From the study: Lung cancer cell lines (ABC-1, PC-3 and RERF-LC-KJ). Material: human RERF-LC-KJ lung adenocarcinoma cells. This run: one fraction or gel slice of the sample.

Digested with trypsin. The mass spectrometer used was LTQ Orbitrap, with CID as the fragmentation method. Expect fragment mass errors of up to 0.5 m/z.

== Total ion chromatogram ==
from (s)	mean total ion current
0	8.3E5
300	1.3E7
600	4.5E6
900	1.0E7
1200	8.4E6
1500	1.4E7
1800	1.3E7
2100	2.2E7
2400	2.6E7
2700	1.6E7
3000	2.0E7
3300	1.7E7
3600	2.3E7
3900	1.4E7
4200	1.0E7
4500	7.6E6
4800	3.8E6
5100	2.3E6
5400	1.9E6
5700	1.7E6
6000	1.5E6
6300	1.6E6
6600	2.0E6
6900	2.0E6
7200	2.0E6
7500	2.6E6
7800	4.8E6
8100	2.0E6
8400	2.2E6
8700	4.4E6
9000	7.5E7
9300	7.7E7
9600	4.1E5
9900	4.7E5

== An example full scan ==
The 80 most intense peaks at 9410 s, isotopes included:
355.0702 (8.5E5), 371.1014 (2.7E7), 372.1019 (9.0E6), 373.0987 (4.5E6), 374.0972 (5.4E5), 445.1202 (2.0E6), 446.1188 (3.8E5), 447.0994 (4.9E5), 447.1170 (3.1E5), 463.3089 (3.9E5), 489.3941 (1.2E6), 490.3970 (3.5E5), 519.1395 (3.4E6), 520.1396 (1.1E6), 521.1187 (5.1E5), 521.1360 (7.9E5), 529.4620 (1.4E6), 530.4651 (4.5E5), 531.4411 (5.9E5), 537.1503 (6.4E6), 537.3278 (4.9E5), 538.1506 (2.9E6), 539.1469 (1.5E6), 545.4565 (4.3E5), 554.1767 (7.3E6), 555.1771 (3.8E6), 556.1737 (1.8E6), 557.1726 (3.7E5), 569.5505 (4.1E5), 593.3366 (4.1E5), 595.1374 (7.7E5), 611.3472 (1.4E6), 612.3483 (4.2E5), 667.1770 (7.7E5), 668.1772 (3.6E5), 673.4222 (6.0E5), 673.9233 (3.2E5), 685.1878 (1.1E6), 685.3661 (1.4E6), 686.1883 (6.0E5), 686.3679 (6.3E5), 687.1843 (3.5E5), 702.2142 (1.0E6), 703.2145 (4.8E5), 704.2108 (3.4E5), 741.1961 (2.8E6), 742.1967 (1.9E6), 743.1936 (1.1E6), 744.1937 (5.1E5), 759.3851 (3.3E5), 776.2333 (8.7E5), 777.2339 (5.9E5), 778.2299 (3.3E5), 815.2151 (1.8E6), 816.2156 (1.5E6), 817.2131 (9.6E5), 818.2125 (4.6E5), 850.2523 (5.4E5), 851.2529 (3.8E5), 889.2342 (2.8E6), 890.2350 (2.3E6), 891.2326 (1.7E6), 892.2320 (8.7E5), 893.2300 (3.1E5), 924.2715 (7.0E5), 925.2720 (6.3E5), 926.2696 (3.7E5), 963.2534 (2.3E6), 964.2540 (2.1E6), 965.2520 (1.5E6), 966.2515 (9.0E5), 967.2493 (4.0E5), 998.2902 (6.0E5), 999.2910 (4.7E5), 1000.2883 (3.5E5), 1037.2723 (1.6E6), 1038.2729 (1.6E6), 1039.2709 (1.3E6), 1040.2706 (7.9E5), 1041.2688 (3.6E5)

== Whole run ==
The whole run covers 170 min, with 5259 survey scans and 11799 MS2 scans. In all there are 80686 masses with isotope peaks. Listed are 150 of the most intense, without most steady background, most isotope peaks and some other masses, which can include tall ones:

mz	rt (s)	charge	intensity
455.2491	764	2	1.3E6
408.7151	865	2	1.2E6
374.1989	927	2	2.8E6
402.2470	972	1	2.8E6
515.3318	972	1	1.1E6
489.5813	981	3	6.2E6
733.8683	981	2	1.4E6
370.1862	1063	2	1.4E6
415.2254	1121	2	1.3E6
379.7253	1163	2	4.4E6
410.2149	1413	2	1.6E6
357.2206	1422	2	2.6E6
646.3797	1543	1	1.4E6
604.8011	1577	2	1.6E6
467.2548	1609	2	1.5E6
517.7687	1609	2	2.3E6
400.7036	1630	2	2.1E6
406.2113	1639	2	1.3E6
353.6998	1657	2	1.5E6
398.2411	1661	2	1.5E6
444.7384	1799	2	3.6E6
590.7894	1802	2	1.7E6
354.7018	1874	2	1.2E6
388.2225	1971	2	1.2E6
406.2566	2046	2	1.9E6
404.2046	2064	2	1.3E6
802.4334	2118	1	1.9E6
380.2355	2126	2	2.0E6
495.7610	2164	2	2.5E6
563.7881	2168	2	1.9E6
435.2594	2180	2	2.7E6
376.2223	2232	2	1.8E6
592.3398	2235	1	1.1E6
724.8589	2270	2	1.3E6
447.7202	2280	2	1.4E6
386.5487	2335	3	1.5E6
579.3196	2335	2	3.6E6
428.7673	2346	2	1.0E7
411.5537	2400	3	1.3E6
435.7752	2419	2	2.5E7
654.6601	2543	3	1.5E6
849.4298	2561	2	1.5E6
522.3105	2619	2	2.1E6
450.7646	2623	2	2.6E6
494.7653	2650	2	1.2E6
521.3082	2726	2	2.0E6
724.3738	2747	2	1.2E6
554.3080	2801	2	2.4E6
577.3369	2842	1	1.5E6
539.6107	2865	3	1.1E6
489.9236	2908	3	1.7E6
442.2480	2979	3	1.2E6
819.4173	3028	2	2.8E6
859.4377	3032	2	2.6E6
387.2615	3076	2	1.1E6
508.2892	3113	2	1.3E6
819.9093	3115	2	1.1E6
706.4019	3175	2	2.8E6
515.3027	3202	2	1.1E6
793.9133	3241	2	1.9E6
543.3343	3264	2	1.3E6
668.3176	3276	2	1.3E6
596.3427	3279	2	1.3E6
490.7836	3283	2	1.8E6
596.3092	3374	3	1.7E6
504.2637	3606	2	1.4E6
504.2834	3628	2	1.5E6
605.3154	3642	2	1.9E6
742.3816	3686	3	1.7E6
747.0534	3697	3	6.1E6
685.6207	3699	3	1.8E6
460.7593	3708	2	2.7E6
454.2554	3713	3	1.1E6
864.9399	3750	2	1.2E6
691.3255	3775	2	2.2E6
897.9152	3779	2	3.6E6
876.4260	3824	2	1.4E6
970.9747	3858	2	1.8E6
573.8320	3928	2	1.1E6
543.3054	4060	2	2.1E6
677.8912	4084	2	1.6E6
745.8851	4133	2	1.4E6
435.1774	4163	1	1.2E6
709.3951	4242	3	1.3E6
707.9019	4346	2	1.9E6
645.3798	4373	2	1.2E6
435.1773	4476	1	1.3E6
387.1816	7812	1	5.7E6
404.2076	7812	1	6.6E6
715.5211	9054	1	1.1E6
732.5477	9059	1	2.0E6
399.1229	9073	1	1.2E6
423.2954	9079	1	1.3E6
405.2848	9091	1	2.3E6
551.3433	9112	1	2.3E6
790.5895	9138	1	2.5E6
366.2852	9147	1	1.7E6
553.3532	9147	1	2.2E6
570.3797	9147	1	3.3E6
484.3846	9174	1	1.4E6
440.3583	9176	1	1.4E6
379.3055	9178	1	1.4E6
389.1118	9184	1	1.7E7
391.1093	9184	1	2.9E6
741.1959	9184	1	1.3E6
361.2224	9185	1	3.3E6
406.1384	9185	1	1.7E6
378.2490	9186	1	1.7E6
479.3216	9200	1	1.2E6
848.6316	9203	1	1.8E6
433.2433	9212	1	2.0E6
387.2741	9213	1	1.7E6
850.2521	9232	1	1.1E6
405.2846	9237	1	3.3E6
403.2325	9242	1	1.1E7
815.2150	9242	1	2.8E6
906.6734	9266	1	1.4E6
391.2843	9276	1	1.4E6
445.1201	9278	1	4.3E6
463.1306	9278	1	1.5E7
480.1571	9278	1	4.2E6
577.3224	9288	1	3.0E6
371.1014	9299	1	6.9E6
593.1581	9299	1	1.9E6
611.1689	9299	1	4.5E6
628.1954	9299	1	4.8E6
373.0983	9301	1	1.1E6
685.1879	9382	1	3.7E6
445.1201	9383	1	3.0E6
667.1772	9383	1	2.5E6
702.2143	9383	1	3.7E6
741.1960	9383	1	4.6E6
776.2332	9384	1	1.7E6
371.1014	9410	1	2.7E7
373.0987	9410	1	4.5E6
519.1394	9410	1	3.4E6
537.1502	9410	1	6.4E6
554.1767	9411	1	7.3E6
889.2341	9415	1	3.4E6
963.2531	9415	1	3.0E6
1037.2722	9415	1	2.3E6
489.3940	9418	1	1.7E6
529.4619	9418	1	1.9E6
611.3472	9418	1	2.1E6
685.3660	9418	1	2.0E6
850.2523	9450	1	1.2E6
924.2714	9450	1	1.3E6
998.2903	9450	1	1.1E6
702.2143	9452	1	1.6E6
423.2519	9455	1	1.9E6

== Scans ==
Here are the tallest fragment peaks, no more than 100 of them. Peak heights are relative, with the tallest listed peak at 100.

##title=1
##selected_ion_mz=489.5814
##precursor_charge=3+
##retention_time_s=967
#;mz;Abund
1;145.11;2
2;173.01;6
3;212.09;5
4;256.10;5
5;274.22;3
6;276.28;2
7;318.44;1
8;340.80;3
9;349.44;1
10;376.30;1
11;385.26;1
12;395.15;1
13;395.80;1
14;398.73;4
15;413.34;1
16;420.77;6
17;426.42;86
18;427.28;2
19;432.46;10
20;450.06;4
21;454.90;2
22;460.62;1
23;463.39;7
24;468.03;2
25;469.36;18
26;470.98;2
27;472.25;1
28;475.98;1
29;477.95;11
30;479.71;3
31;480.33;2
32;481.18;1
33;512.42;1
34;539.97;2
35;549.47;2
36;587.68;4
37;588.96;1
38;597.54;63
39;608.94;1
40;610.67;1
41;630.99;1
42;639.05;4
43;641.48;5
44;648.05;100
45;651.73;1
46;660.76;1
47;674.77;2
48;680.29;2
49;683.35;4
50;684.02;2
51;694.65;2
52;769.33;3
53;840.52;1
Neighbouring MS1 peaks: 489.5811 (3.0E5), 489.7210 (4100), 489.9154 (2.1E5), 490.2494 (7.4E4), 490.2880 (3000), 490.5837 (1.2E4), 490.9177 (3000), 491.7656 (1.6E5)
Explained peaks: 648.05 -> y11 2+ | 426.42 -> y11-H2O 3+ | 597.54 -> y10 2+ | 469.36 -> b9-H2O 2+ | 477.95 -> b9 2+ | 432.46 -> y11 3+ | 173.01 -> b2 | 420.77 -> y7 2+ | 641.48 -> y5 | 256.10 -> b3-H2O | 398.73 -> y10 3+ | 683.35 -> y12 2+ | 274.22 -> b3 | 769.33 -> y6 | 340.80 -> b7-H2O 2+ | 680.29 -> b7-H2O
Ranking: {"TATPQQAQEVHEK": "very strong, 99%"}

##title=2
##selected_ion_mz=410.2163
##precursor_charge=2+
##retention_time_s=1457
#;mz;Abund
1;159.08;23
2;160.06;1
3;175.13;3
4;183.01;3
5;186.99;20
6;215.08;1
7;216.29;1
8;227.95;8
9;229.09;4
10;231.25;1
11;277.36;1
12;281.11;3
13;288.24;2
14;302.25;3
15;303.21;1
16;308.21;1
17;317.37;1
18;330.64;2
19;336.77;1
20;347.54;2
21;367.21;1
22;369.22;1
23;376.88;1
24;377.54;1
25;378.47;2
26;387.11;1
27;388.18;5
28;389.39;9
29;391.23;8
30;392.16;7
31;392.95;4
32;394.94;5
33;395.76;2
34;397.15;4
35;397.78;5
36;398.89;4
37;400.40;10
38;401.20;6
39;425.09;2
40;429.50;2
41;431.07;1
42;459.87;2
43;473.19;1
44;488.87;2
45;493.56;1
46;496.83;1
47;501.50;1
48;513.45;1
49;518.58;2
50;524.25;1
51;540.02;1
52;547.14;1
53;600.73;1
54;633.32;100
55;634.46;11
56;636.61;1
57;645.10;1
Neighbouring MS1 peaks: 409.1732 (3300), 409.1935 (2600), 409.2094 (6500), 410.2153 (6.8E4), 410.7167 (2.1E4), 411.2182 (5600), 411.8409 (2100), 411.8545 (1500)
Explained peaks: 633.32 -> y5 | 159.08 -> a2 | 186.99 -> b2 | 634.46 -> y5 M+1 | 389.39 -> y3 | 175.13 -> y1 | 302.25 -> b3 | 288.24 -> y2
Ranking: {"SVDETLR": "strong, 95%"}

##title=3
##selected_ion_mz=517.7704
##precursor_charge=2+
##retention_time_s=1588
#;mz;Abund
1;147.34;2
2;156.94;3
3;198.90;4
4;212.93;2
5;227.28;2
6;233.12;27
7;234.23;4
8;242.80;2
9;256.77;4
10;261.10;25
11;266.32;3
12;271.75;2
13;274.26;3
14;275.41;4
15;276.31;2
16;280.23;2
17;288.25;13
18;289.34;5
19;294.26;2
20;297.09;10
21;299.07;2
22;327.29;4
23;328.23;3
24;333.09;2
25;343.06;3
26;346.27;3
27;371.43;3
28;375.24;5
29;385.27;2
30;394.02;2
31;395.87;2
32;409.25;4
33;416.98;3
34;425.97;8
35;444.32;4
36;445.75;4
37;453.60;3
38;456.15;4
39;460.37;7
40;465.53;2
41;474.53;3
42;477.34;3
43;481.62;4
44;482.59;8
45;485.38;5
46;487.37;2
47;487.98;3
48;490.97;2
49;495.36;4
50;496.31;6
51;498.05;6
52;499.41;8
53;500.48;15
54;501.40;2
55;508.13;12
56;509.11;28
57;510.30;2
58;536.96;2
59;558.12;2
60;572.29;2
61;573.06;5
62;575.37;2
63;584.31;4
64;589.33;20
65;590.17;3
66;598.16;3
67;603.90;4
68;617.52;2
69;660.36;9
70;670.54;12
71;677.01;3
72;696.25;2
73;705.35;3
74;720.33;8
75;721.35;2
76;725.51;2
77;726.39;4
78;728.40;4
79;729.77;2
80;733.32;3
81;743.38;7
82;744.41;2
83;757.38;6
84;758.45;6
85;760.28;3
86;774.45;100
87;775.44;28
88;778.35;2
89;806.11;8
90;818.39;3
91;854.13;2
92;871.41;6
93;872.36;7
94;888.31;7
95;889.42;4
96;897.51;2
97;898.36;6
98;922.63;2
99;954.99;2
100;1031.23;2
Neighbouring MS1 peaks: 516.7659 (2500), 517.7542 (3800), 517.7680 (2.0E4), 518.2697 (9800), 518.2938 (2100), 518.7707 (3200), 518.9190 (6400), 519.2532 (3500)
Explained peaks: 774.45 -> y7 | 509.11 -> precursor-H2O 2+ | 775.44 -> y7 M+1 | 233.12 -> a2 | 261.10 -> b2 | 589.33 -> y5 | 660.36 -> y6 | 888.31 -> b8 | 460.37 -> y4 | 743.38 -> b7-NH3 | 871.41 -> b8-NH3 | 757.38 -> y7-NH3 | 375.24 -> b3 | 889.42 -> b8 M+1 | 760.28 -> b7 | 590.17 -> y5 M+1 | 346.27 -> y3 | 744.41 -> b7-NH3 M+1 | 575.37 -> b5
Ranking: {"FLNAENAQK": "very strong, 99%"}

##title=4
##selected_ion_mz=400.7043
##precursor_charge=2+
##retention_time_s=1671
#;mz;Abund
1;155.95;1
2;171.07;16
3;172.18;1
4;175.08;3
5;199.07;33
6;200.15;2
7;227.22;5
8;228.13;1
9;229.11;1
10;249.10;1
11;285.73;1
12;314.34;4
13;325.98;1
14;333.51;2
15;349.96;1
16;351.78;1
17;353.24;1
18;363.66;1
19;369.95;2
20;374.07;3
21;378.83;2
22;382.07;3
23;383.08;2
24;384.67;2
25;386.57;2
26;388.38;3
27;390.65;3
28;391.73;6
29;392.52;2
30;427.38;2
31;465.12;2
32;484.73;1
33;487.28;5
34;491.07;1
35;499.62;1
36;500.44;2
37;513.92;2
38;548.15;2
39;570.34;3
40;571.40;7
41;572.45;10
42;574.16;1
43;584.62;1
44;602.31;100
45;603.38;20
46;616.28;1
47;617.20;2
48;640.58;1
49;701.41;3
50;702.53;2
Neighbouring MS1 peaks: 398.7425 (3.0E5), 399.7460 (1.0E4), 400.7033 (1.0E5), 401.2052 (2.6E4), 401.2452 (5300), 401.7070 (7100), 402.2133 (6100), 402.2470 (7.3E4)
Explained peaks: 602.31 -> y5 | 199.07 -> b2 | 603.38 -> y5 M+1 | 171.07 -> a2 | 391.73 -> precursor-H2O 2+ | 487.28 -> y4 | 227.22 -> y2 | 314.34 -> b3 | 701.41 -> y6 | 374.07 -> y3
Ranking: {"VVDLM(ox)AH": "very strong, 99%"}

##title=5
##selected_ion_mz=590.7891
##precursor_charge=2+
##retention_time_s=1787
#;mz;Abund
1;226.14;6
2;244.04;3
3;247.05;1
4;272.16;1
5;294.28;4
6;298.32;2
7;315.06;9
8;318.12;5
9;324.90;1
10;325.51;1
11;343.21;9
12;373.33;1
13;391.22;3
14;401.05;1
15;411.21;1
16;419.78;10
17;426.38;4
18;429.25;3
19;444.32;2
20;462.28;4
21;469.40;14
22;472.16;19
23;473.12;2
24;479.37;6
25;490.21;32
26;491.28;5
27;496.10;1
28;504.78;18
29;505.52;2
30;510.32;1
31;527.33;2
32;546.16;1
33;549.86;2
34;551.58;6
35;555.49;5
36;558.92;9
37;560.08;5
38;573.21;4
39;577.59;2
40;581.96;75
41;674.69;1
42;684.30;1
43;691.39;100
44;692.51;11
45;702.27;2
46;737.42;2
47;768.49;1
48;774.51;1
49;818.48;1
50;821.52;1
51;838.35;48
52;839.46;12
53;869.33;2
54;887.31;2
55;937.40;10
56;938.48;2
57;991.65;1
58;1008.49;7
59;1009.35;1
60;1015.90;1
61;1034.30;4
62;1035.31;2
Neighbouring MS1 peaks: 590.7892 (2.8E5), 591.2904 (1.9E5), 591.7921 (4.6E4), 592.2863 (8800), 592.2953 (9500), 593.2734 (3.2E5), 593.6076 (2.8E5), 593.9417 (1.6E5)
Explained peaks: 691.39 -> y6 | 581.96 -> precursor-H2O 2+ | 838.35 -> y7 | 490.21 -> b5 | 472.16 -> b5-H2O | 504.78 -> y9 2+ | 469.40 -> y8 2+ | 839.46 -> y7 M+1 | 692.51 -> y6 M+1 | 419.78 -> y7 2+ | 937.40 -> y8 | 343.21 -> b4 | 1008.49 -> y9 | 226.14 -> b3-H2O | 479.37 -> y4 | 555.49 -> y10 2+ | 491.28 -> b5 M+1 | 294.28 -> y2 | 244.04 -> b3 | 887.31 -> b9 | 702.27 -> b7 | 938.48 -> y8 M+1 | 473.12 -> b5-H2O M+1 | 1009.35 -> y9 M+1
Ranking: {"ATAVM(ox)PDGQFK": "very strong, 99%"}

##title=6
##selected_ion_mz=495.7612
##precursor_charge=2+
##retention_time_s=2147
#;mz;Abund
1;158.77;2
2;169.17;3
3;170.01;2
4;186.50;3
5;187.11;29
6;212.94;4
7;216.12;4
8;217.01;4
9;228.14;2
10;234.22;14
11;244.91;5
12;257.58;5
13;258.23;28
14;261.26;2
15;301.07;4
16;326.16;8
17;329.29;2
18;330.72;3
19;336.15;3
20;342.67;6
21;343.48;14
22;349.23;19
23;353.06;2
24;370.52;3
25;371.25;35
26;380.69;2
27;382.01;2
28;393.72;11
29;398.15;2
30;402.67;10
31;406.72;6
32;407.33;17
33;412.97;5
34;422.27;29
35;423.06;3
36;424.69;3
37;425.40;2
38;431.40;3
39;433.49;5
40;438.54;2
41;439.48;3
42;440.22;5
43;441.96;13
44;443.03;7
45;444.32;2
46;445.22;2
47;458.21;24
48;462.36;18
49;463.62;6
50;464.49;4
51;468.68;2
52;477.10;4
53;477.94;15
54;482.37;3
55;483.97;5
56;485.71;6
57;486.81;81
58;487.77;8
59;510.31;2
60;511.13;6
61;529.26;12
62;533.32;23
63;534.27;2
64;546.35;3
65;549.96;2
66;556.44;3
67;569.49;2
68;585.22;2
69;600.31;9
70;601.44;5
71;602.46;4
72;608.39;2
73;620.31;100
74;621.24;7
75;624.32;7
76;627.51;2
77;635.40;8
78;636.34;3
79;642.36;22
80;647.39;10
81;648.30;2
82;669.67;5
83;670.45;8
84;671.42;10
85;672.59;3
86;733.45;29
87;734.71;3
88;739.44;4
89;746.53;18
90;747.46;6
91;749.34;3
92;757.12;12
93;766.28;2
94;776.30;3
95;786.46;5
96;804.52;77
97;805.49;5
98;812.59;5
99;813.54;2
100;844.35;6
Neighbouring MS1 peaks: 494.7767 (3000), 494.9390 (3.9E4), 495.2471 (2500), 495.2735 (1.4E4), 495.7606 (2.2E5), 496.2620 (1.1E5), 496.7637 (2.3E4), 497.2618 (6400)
Explained peaks: 620.31 -> y6 | 486.81 -> precursor-H2O 2+ | 804.52 -> y8 | 371.25 -> b4 | 733.45 -> y7 | 187.11 -> b2 | 258.23 -> b3 | 458.21 -> b5 | 533.32 -> y5 | 642.36 -> b7 | 349.23 -> y3 | 462.36 -> y4 | 234.22 -> y2 | 529.26 -> b6 | 402.67 -> y8 2+ | 621.24 -> y6 M+1 | 844.35 -> b9 | 440.22 -> b5-H2O | 786.46 -> y8-H2O | 805.49 -> y8 M+1 | 739.44 -> b8-H2O | 216.12 -> y2-H2O | 169.17 -> b2-H2O | 534.27 -> y5 M+1 | 444.32 -> y4-H2O
Ranking: {"GEALSALDSK": "very strong, 99%"}

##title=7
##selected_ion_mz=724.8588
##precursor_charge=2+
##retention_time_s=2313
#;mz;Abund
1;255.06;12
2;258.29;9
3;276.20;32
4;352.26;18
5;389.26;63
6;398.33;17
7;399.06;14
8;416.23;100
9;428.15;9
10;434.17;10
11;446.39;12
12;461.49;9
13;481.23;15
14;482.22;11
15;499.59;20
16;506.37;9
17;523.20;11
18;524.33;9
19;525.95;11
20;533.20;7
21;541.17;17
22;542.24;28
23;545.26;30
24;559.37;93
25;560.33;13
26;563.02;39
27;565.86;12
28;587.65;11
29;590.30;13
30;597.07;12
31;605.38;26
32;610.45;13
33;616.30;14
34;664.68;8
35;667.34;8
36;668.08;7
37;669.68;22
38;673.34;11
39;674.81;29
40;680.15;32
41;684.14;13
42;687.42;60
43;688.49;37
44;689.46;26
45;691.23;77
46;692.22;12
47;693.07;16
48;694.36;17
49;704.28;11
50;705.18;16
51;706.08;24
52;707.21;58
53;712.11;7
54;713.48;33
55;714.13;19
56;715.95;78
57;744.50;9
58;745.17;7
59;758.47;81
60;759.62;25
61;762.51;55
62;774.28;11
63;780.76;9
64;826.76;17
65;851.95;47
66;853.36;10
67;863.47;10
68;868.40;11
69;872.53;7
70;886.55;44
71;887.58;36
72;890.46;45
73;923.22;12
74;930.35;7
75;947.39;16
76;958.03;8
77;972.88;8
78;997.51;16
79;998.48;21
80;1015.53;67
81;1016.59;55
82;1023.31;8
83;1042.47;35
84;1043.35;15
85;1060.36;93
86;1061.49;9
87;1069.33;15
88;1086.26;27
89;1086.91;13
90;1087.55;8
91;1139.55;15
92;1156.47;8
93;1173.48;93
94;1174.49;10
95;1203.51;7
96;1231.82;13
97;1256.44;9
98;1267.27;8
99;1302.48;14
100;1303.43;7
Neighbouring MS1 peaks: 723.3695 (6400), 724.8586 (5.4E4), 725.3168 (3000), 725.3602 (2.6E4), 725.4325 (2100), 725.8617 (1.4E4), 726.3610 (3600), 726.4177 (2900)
Explained peaks: 416.23 -> b5-H2O | 559.37 -> y5 | 1173.48 -> y11 or b12 | 1060.36 -> b11 | 758.47 -> y7 | 715.95 -> precursor-H2O 2+ | 691.23 -> b7 | 1015.53 -> y9 | 389.26 -> y3 | 687.42 -> y6 | 1016.59 -> y9 M+1 | 762.51 -> b8 | 890.46 -> b9 | 886.55 -> y8 | 563.02 -> b6 | 1042.47 -> b11-H2O | 276.20 -> y2 or b3 | 545.26 -> b6-H2O | 542.24 -> y5-NH3 | 759.62 -> y7 M+1 | 947.39 -> b10 | 997.51 -> y9-H2O | 1043.35 -> b11-H2O M+1 | 1302.48 -> b13 | 560.33 -> y5 M+1 | 692.22 -> b7 M+1 | 673.34 -> b7-H2O | 434.17 -> b5 | 1061.49 -> b11 M+1 | 745.17 -> b8-NH3 | 1303.43 -> b13 M+1 | 930.35 -> b10-NH3 | 872.53 -> b9-H2O
Ranking: {"AGM(ox)SAEQAQGLLEK": "very strong, 99%"}

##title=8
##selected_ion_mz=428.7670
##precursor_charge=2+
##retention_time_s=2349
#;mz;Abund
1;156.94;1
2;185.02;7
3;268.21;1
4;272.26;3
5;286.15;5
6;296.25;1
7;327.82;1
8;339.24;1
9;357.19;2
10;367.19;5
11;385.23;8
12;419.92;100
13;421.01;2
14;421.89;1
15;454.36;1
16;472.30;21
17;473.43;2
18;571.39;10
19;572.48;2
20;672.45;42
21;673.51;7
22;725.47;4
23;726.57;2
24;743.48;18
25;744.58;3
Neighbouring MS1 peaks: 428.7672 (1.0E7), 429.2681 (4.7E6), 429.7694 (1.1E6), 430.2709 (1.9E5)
Explained peaks: 419.92 -> precursor-H2O 2+ | 472.30 -> y4 or b5 | 385.23 -> y3 or b4 | 286.15 -> a3 | 357.19 -> a4 | 296.25 -> b3-H2O
Ranking: {"VTIASLPR": "moderate, 70%"}

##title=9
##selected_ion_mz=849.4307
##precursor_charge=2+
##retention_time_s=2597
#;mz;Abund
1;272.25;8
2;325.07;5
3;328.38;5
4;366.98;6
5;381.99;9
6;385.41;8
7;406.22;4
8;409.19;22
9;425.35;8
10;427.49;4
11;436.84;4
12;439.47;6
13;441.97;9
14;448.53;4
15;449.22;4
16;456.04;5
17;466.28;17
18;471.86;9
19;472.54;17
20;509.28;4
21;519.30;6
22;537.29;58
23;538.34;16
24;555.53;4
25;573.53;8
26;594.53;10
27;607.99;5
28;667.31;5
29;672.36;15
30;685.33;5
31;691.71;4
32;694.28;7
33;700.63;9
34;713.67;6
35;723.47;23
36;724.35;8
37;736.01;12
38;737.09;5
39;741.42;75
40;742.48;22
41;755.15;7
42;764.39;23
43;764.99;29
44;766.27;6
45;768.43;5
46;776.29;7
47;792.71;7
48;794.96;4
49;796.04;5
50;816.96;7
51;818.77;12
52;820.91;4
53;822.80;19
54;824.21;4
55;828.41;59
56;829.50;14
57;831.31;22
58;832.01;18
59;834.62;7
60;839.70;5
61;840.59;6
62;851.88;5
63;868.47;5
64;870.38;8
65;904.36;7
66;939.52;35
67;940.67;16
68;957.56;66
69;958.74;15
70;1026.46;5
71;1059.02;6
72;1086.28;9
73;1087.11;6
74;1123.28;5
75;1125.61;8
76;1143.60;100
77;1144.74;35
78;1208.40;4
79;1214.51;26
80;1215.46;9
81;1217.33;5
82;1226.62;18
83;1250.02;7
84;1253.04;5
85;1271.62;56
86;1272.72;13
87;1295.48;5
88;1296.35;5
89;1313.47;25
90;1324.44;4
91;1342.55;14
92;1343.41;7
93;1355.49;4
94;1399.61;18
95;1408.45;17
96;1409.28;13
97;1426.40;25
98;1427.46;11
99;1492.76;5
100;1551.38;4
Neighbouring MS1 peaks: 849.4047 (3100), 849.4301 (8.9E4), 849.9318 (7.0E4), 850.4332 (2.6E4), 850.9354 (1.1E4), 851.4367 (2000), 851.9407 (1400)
Explained peaks: 1143.60 -> y11 | 741.42 -> y7 or b10 | 957.56 -> y9 | 828.41 -> y8 | 537.29 -> b8-H2O | 1271.62 -> y13 | 939.52 -> b12-H2O or y9-H2O | 1144.74 -> y11 M+1 | 1214.51 -> y12 | 1313.47 -> b16 | 764.39 -> y17 2+ | 723.47 -> y7-H2O or b10-H2O | 409.19 -> b6-H2O | 1226.62 -> b15 | 1399.61 -> y15 | 466.28 -> b7-H2O | 472.54 -> y4 | 538.34 -> b8-H2O M+1 | 958.74 -> y9 M+1 | 1342.55 -> y14 | 829.50 -> y8 M+1 | 1272.72 -> y13 M+1 | 736.01 -> y16 2+ | 1215.46 -> y12 M+1 | 700.63 -> y15 2+ | 573.53 -> y5 | 272.25 -> y2 | 870.38 -> b11 | 385.41 -> y3 | 1343.41 -> y14 M+1 | 840.59 -> precursor-H2O 2+ | 607.99 -> y12 2+ | 1295.48 -> b16-H2O | 1026.46 -> a13 | 1296.35 -> b16-H2O M+1 | 820.91 -> y18 2+
Ranking: {"GLGAGAGAGEESPATSLPR": "very strong, 99%"}

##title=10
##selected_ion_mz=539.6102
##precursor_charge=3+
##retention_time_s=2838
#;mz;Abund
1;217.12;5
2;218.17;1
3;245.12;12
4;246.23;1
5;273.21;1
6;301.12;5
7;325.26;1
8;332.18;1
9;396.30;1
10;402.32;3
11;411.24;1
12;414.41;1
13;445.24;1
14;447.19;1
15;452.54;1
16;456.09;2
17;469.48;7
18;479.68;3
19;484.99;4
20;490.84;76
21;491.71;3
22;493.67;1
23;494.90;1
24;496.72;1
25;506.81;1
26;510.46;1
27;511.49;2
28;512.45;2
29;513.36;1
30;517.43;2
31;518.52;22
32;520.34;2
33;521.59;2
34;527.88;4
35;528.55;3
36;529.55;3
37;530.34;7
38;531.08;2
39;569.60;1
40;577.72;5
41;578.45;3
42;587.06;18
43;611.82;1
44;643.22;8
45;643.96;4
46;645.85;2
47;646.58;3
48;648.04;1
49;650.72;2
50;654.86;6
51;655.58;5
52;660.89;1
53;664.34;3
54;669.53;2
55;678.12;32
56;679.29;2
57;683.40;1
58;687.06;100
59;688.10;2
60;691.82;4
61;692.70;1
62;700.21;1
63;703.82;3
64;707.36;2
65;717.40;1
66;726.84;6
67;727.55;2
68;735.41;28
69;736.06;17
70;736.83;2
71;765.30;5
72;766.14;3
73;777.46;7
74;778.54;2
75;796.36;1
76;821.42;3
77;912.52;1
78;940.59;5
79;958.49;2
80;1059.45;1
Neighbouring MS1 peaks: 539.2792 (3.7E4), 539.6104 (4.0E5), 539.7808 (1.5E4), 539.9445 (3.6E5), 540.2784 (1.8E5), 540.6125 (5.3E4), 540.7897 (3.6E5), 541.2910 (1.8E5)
Explained peaks: 687.06 -> y12 2+ | 490.84 -> y13 3+ | 678.12 -> y12-H2O 2+ | 735.41 -> y13 2+ | 587.06 -> y10 2+ | 736.06 -> b13 2+ | 245.12 -> b2 | 643.22 -> y11 2+ | 217.12 -> a2 | 821.42 -> y7 | 479.68 -> y8 2+ | 520.34 -> b9 2+ | 958.49 -> y8
Ranking: {"FPSLLTHNENM(ox)VAK": "very strong, 99%"}

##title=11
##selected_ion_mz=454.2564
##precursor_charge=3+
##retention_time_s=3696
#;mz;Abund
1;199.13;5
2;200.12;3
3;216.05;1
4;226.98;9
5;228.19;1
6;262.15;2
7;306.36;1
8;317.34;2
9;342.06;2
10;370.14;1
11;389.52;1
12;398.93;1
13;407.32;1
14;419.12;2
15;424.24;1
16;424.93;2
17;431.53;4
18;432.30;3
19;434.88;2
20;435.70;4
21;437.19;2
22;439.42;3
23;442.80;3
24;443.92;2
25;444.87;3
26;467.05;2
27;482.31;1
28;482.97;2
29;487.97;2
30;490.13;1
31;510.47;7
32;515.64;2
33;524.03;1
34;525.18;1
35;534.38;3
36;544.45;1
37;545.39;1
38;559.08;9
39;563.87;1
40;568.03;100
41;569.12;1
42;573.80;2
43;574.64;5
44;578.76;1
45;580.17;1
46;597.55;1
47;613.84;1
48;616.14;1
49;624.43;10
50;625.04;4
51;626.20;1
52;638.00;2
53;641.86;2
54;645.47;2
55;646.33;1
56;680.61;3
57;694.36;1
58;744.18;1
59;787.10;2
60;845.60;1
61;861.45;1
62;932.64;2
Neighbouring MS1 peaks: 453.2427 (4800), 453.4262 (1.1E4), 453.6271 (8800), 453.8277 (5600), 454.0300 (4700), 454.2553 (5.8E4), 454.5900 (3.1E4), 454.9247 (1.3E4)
Explained peaks: 568.03 -> y10 2+ | 624.43 -> y11 2+ | 559.08 -> y10-H2O 2+ | 226.98 -> b2 | 510.47 -> y9 2+ | 199.13 -> a2 | 534.38 -> b10 2+ | 342.06 -> b3 | 467.05 -> y8 2+
Ranking: {"LLDSSTVTHLFK": "very strong, 99%"}

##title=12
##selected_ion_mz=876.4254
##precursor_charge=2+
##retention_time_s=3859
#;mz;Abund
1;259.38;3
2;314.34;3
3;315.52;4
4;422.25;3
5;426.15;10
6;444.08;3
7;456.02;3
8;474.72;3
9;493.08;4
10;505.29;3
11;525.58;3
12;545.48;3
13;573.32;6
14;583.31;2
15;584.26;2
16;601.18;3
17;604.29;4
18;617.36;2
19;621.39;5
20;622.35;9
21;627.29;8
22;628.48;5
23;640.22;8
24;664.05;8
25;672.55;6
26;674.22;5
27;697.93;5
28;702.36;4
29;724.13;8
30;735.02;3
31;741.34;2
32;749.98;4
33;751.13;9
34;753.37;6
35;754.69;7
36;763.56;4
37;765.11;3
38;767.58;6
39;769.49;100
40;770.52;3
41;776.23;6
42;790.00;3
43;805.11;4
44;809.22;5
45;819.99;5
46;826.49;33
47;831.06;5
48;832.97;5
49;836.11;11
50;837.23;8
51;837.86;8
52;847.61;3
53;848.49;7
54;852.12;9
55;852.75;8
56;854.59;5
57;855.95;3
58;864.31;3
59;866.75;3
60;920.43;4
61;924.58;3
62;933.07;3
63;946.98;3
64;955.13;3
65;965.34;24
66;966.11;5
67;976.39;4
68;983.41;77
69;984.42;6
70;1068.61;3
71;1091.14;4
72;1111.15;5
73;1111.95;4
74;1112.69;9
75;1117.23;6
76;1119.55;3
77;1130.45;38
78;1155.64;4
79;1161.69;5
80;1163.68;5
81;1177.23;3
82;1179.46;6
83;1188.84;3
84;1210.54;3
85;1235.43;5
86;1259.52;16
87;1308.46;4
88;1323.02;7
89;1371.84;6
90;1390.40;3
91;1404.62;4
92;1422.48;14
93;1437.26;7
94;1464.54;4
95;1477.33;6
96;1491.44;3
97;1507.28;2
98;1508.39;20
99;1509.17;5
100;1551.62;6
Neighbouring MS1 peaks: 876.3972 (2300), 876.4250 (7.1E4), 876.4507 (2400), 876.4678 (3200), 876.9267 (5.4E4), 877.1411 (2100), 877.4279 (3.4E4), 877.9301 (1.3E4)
Explained peaks: 769.49 -> y7 | 983.41 -> y9 | 1130.45 -> y10 | 965.34 -> b8-H2O or y9-H2O | 1508.39 -> b13 | 1259.52 -> y11 | 1422.48 -> y12 | 426.15 -> y4-H2O | 751.13 -> b6-H2O | 622.35 -> b5 | 984.42 -> y9 M+1 | 573.32 -> y5 | 1551.62 -> y13 | 1179.46 -> b10 | 1404.62 -> y12-H2O | 1308.46 -> b11 | 493.08 -> b4 | 864.31 -> b7-H2O | 770.52 -> y7 M+1 | 444.08 -> y4 | 741.34 -> a6
Ranking: {"AEEYEFLTPVEEAPK": "very strong, 99%"}

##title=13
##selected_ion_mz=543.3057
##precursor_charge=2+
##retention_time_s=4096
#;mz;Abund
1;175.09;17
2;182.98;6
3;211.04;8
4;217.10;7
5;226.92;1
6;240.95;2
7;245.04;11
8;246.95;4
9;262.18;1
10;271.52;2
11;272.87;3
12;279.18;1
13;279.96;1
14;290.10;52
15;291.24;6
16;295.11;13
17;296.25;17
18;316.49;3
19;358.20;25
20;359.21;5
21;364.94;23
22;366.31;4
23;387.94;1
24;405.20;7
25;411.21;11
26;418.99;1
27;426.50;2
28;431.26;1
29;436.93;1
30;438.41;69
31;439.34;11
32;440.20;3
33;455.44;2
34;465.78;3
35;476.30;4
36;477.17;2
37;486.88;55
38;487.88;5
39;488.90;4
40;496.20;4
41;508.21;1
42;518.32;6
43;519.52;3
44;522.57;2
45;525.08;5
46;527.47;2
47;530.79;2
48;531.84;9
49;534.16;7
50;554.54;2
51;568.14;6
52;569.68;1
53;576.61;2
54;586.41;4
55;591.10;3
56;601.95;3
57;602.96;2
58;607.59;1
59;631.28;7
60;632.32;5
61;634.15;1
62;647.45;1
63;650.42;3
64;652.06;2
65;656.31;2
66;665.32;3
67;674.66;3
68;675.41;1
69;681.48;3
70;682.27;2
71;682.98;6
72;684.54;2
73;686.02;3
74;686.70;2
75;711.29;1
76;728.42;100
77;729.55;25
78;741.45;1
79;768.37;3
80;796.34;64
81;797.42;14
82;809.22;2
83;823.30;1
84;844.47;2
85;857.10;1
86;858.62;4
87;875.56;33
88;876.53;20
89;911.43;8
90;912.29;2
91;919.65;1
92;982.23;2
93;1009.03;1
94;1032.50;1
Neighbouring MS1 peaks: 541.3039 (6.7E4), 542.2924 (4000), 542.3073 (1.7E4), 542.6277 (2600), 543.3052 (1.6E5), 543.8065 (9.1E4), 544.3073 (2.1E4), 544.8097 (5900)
Explained peaks: 728.42 -> y6 | 438.41 -> y7 2+ | 796.34 -> b7 | 486.88 -> y8 2+ | 290.10 -> y2 | 875.56 -> y7 | 729.55 -> y6 M+1 | 358.20 -> b3 | 364.94 -> y6 2+ | 876.53 -> y7 M+1 | 175.09 -> y1 | 797.42 -> b7 M+1 | 211.04 -> b2 | 911.43 -> b8 | 631.28 -> y5 | 405.20 -> y3 | 518.32 -> y4 | 359.21 -> b3 M+1 | 681.48 -> b6 | 912.29 -> b8 M+1
Ranking: {"LPFPIIDDR": "very strong, 99%"}

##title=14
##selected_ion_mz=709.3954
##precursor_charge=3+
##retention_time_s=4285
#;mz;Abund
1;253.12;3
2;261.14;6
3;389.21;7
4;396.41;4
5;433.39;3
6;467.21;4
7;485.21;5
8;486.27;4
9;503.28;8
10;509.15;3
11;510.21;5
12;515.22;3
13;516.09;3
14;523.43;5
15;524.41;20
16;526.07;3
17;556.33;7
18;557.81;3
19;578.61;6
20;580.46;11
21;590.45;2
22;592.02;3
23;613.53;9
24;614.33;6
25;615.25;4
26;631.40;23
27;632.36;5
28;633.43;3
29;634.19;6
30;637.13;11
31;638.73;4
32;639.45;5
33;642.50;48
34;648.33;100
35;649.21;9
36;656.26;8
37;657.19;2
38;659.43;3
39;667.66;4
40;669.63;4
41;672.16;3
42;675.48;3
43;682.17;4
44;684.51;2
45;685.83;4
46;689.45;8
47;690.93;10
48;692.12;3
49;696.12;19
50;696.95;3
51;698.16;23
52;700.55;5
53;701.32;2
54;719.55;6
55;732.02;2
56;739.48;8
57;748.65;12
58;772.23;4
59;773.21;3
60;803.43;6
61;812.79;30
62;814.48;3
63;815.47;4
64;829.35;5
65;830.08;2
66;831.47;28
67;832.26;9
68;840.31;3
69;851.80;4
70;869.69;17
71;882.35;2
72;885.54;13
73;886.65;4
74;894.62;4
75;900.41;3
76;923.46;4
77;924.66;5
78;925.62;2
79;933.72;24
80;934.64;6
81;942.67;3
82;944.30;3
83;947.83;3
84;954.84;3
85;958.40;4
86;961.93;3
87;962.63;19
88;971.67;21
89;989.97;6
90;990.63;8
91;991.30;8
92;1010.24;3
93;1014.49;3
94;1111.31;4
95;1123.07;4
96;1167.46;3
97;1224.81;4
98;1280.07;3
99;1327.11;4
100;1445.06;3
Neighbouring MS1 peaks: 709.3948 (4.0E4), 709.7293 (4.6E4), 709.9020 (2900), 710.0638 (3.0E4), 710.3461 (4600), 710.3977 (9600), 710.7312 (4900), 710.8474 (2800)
Explained peaks: 648.33 -> b12 2+ or y18 3+ | 642.50 -> y18-H2O 3+ or y18-NH3 3+ | 812.79 -> b15 2+ | 831.47 -> y8 | 933.72 -> b17 2+ | 631.40 -> y6 | 971.67 -> y18 2+ | 696.12 -> b13-H2O 2+ | 869.69 -> b16 2+ | 885.54 -> y16-H2O 2+ | 748.65 -> b14 2+ | 580.46 -> b6 | 739.48 -> b14-H2O 2+ | 990.63 -> b19 2+ | 503.28 -> y5 | 389.21 -> y4 | 261.14 -> y3 | 632.36 -> y6 M+1 | 523.43 -> y10 2+ | 467.21 -> b5 | 894.62 -> y16 2+ | 592.02 -> b11 2+
Ranking: {"ALPGQLKPFETLLSQNQGGK": "very strong, 99%"}

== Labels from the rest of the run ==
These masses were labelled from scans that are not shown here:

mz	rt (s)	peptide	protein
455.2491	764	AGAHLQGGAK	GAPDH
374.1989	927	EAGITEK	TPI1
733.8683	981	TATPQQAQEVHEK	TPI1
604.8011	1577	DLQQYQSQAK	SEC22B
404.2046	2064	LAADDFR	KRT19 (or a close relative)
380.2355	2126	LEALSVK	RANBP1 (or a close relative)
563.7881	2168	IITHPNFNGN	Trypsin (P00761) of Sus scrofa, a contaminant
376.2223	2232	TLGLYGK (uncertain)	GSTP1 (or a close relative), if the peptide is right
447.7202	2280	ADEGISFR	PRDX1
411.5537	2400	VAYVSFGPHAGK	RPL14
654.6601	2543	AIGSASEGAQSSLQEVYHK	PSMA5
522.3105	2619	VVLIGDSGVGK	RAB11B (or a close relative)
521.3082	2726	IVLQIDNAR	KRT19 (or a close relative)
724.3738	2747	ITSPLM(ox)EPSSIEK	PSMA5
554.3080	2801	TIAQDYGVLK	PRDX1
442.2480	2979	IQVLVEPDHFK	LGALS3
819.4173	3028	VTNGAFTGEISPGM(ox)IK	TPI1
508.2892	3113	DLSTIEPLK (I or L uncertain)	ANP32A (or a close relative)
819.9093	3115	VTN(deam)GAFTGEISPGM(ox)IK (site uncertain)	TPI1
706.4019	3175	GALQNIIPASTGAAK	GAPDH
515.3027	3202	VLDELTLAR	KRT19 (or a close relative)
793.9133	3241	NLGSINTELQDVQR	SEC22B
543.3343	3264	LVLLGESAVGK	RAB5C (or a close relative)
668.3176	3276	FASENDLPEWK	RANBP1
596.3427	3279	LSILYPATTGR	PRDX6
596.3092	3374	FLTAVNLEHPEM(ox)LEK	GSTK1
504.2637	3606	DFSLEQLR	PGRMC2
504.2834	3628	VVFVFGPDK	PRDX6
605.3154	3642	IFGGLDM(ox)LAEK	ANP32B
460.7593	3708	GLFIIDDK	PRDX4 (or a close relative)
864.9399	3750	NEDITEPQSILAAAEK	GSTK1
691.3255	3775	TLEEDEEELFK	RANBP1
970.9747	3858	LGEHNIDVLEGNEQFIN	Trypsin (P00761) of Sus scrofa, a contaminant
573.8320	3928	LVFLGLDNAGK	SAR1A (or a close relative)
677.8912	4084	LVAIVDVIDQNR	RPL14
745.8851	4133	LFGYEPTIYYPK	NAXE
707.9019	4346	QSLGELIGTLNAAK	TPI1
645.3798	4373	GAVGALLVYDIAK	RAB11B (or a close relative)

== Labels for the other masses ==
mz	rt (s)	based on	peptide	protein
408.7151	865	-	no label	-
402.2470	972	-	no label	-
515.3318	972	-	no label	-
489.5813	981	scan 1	TATPQQAQEVHEK	TPI1
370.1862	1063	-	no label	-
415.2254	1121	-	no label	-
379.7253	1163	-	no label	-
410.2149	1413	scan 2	SVDETLR	PRDX4 (or a close relative)
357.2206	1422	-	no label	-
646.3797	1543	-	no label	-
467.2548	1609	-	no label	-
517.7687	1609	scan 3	FLNAENAQK	RANBP1
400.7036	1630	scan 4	VVDLM(ox)AH	GAPDH
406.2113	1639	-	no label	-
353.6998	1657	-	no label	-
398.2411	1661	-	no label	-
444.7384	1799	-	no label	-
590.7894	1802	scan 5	ATAVM(ox)PDGQFK	PRDX1
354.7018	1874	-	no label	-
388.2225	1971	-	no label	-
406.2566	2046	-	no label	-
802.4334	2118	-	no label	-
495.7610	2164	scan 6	GEALSALDSK	SEC22B
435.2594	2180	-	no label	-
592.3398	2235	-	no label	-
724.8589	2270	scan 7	AGM(ox)SAEQAQGLLEK	GSTK1
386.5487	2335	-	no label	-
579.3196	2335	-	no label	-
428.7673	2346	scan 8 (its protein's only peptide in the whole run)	VTIASLPR (uncertain)	IRAG2, if the peptide is right (rests on one peptide)
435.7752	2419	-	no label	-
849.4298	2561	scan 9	GLGAGAGAGEESPATSLPR	PGRMC2
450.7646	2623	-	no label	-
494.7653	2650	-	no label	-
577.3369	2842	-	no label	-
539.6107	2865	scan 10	FPSLLTHNENM(ox)VAK	RPL10A
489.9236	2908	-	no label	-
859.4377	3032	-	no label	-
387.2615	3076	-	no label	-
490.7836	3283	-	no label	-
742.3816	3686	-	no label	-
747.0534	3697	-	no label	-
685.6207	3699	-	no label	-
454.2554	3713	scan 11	LLDSSTVTHLFK	PSMA6
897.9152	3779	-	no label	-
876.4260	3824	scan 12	AEEYEFLTPVEEAPK	ARHGDIA
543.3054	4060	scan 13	LPFPIIDDR	PRDX6
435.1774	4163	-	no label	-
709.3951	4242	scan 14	ALPGQLKPFETLLSQNQGGK	GSTP1
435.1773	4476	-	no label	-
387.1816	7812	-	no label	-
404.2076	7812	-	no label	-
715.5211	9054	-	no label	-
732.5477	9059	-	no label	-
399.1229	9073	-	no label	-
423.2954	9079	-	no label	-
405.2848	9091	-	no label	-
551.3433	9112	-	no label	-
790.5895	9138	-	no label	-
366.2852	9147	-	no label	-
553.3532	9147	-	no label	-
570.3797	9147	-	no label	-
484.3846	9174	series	probably an ethoxylated polymer, in a series 44.026 Da apart in neutral mass	-
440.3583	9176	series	probably an ethoxylated polymer, in a series 44.026 Da apart in neutral mass	-
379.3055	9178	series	probably an ethoxylated polymer, in a series 44.026 Da apart in neutral mass	-
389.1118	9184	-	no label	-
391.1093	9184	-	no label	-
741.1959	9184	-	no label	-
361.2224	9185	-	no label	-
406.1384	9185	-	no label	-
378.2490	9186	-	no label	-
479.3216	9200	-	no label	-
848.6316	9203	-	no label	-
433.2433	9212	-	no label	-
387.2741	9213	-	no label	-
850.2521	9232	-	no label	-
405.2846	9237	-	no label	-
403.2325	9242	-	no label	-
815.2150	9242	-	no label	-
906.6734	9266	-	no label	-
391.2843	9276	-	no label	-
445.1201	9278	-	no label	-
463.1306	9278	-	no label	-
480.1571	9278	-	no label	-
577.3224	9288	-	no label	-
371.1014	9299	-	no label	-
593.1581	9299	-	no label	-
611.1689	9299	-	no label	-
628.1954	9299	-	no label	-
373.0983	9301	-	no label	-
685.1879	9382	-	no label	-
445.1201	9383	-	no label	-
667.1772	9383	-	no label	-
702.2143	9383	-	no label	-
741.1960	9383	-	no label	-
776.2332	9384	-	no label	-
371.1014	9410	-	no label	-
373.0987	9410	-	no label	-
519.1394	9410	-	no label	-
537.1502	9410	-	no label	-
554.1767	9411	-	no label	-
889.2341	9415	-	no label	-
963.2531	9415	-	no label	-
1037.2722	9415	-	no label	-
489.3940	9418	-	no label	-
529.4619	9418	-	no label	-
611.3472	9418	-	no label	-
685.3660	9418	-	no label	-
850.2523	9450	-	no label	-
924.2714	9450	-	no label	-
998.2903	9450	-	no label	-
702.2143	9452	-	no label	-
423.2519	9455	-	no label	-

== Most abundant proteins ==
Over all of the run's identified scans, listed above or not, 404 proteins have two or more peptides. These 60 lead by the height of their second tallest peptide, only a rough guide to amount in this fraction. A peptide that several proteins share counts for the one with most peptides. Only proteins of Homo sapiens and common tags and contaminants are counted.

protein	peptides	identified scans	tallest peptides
Triosephosphate isomerase (TPI1, P60174)	24	98	6.2E6 6.1E6 5.1E6
Glyceraldehyde-3-phosphate dehydrogenase (GAPDH, P04406)	15	45	2.8E6 2.8E6 2.1E6
Trypsin (P00761, Sus scrofa), a common contaminant	16	70	1.4E7 2.5E6 1.9E6
Peroxiredoxin-1 (PRDX1, Q06830)	9	17	2.4E6 2.3E6 1.7E6
Ran-specific GTPase-activating protein (RANBP1, P43487)	6	8	2.3E6 2.2E6 2.0E6
Vesicle-trafficking protein SEC22b (SEC22B, O75396)	14	43	2.5E6 1.9E6 1.6E6
Peroxiredoxin-4 (PRDX4, Q13162)	11	18	2.7E6 1.6E6 6.0E5
Peroxiredoxin-6 (PRDX6, P30041)	12	30	2.1E6 1.5E6 1.3E6
Membrane-associated progesterone receptor component 2 (PGRMC2, O15173)	10	17	1.5E6 1.4E6 4.8E5
Keratin, type I cytoskeletal 19 (KRT19, P08727)	28	48	2.0E6 1.3E6 1.1E6
Glutathione S-transferase P (GSTP1, P09211)	20	42	1.8E6 1.3E6 1.1E6
Glutathione S-transferase kappa 1 (GSTK1, Q9Y2Q3)	13	26	1.7E6 1.3E6 1.2E6
Large ribosomal subunit protein eL14 (RPL14, P50914)	7	17	1.6E6 1.3E6 4.5E5
Acidic leucine-rich nuclear phosphoprotein 32 family member A (ANP32A, P39687) (or a close relative)	5	9	1.3E6 1.3E6 2.6E5
Proteasome subunit alpha type-5 (PSMA5, P28066)	10	19	1.5E6 1.2E6 7.8E5
Ras-related protein Rab-11B (RAB11B, Q15907)	11	17	2.1E6 1.2E6 8.4E5
Ras-related protein Rab-1A (RAB1A, P62820)	13	22	2.4E6 1.1E6 5.5E5
Proteasome subunit alpha type-6 (PSMA6, P60900)	11	20	1.2E6 1.1E6 7.5E5
GTP-binding nuclear protein Ran (RAN, P62826)	10	16	1.6E6 1.1E6 9.3E5
Large ribosomal subunit protein uL1 (RPL10A, P62906)	9	13	1.6E6 1.1E6 7.3E5
Thioredoxin-dependent peroxide reductase, mitochondrial (PRDX3, P30048)	12	26	1.1E6 1.0E6 9.2E5
Proteasome subunit alpha type-2 (PSMA2, P25787)	14	23	1.1E6 1.0E6 7.7E5
Actin, cytoplasmic 2 (ACTG1, P63261) (or a close relative)	12	24	1.0E6 9.2E5 8.8E5
Rho GDP-dissociation inhibitor 1 (ARHGDIA, P52565)	10	17	1.4E6 9.2E5 4.0E5
Elongation factor 1-alpha 1 (EEF1A1, P68104) (or a close relative)	11	15	9.4E5 9.0E5 5.2E5
Keratin, type I cytoskeletal 18 (KRT18, P05783)	20	36	1.3E6 8.8E5 8.3E5
Galectin-3 (LGALS3, P17931)	9	17	1.2E6 8.8E5 7.7E5
14-3-3 protein zeta/delta (YWHAZ, P63104)	13	24	2.1E6 8.5E5 7.5E5
Catechol O-methyltransferase (COMT, P21964)	9	18	8.5E5 8.4E5 5.7E5
Proteasome subunit beta type-4 (PSMB4, P28070)	11	19	1.0E6 8.0E5 4.2E5
Large ribosomal subunit protein eL13 (RPL13, P26373)	8	12	8.7E5 8.0E5 6.8E5
Keratin, type II cytoskeletal 8 (KRT8, P05787)	25	35	7.6E5 7.5E5 7.1E5
Proteasome subunit beta type-1 (PSMB1, P20618)	11	19	1.0E6 7.4E5 7.0E5
Eukaryotic translation initiation factor 4H (EIF4H, Q15056)	7	8	1.1E6 7.0E5 3.2E5
Mucin-1 (MUC1, P15941)	7	10	7.2E5 6.7E5 1.1E5
B-cell receptor-associated protein 31 (BCAP31, P51572)	14	21	1.0E6 6.6E5 5.2E5
Phosphoglycerate mutase 1 (PGAM1, P18669)	15	20	7.8E5 6.6E5 6.5E5
Acidic leucine-rich nuclear phosphoprotein 32 family member B (ANP32B, Q92688)	4	8	1.9E6 6.6E5 5.6E5
Heat shock protein beta-1 (HSPB1, P04792)	13	26	8.0E5 6.2E5 4.7E5
14-3-3 protein beta/alpha (YWHAB, P31946)	9	14	9.5E5 6.2E5 5.0E5
Enoyl-CoA hydratase, mitochondrial (ECHS1, P30084)	14	20	9.3E5 6.1E5 5.4E5
Electron transfer flavoprotein subunit beta (ETFB, P38117)	14	23	6.3E5 5.9E5 5.8E5
Calpain small subunit 1 (CAPNS1, P04632)	8	15	8.4E5 5.6E5 3.5E5
Phosphomannomutase 2 (PMM2, O15305)	7	10	8.1E5 5.5E5 3.7E5
NAD(P)H-hydrate epimerase (NAXE, Q8NCW5)	7	10	1.4E6 5.3E5 9.9E4
Persulfide dioxygenase ETHE1, mitochondrial (ETHE1, O95571)	8	12	7.2E5 5.2E5 4.8E5
Large ribosomal subunit protein uL13 (RPL13A, P40429)	9	10	6.2E5 5.1E5 2.3E5
Small ribosomal subunit protein eS7 (RPS7, P62081)	5	10	7.9E5 5.1E5 2.2E5
Ras-related protein Rab-5C (RAB5C, P51148)	12	20	1.3E6 5.0E5 4.1E5
Tumor protein D54 (TPD52L2, O43399)	11	16	5.4E5 5.0E5 5.0E5
Isopentenyl-diphosphate Delta-isomerase 1 (IDI1, Q13907)	8	12	9.0E5 5.0E5 4.3E5
Protein-L-isoaspartate(D-aspartate) O-methyltransferase (PCMT1, P22061)	7	12	5.1E5 5.0E5 4.0E5
Ras-related protein Rab-14 (RAB14, P61106)	13	19	6.1E5 4.9E5 3.2E5
Proteasome subunit beta type-7 (PSMB7, Q99436)	7	11	5.2E5 4.8E5 4.2E5
MICOS complex subunit MIC19 (CHCHD3, Q9NX63)	8	11	8.5E5 4.3E5 4.3E5
Rho GDP-dissociation inhibitor 2 (ARHGDIB, P52566)	9	16	6.8E5 4.2E5 3.0E5
Tumor protein D52 (TPD52, P55327)	9	13	6.1E5 4.2E5 3.8E5
High mobility group protein B1 (HMGB1, P09429)	8	11	8.5E5 4.1E5 3.0E5
Eukaryotic translation initiation factor 6 (EIF6, P56537)	6	8	4.4E5 3.9E5 2.0E5
Keratin, type II cytoskeletal 7 (KRT7, P08729)	18	20	3.8E5 3.8E5 3.5E5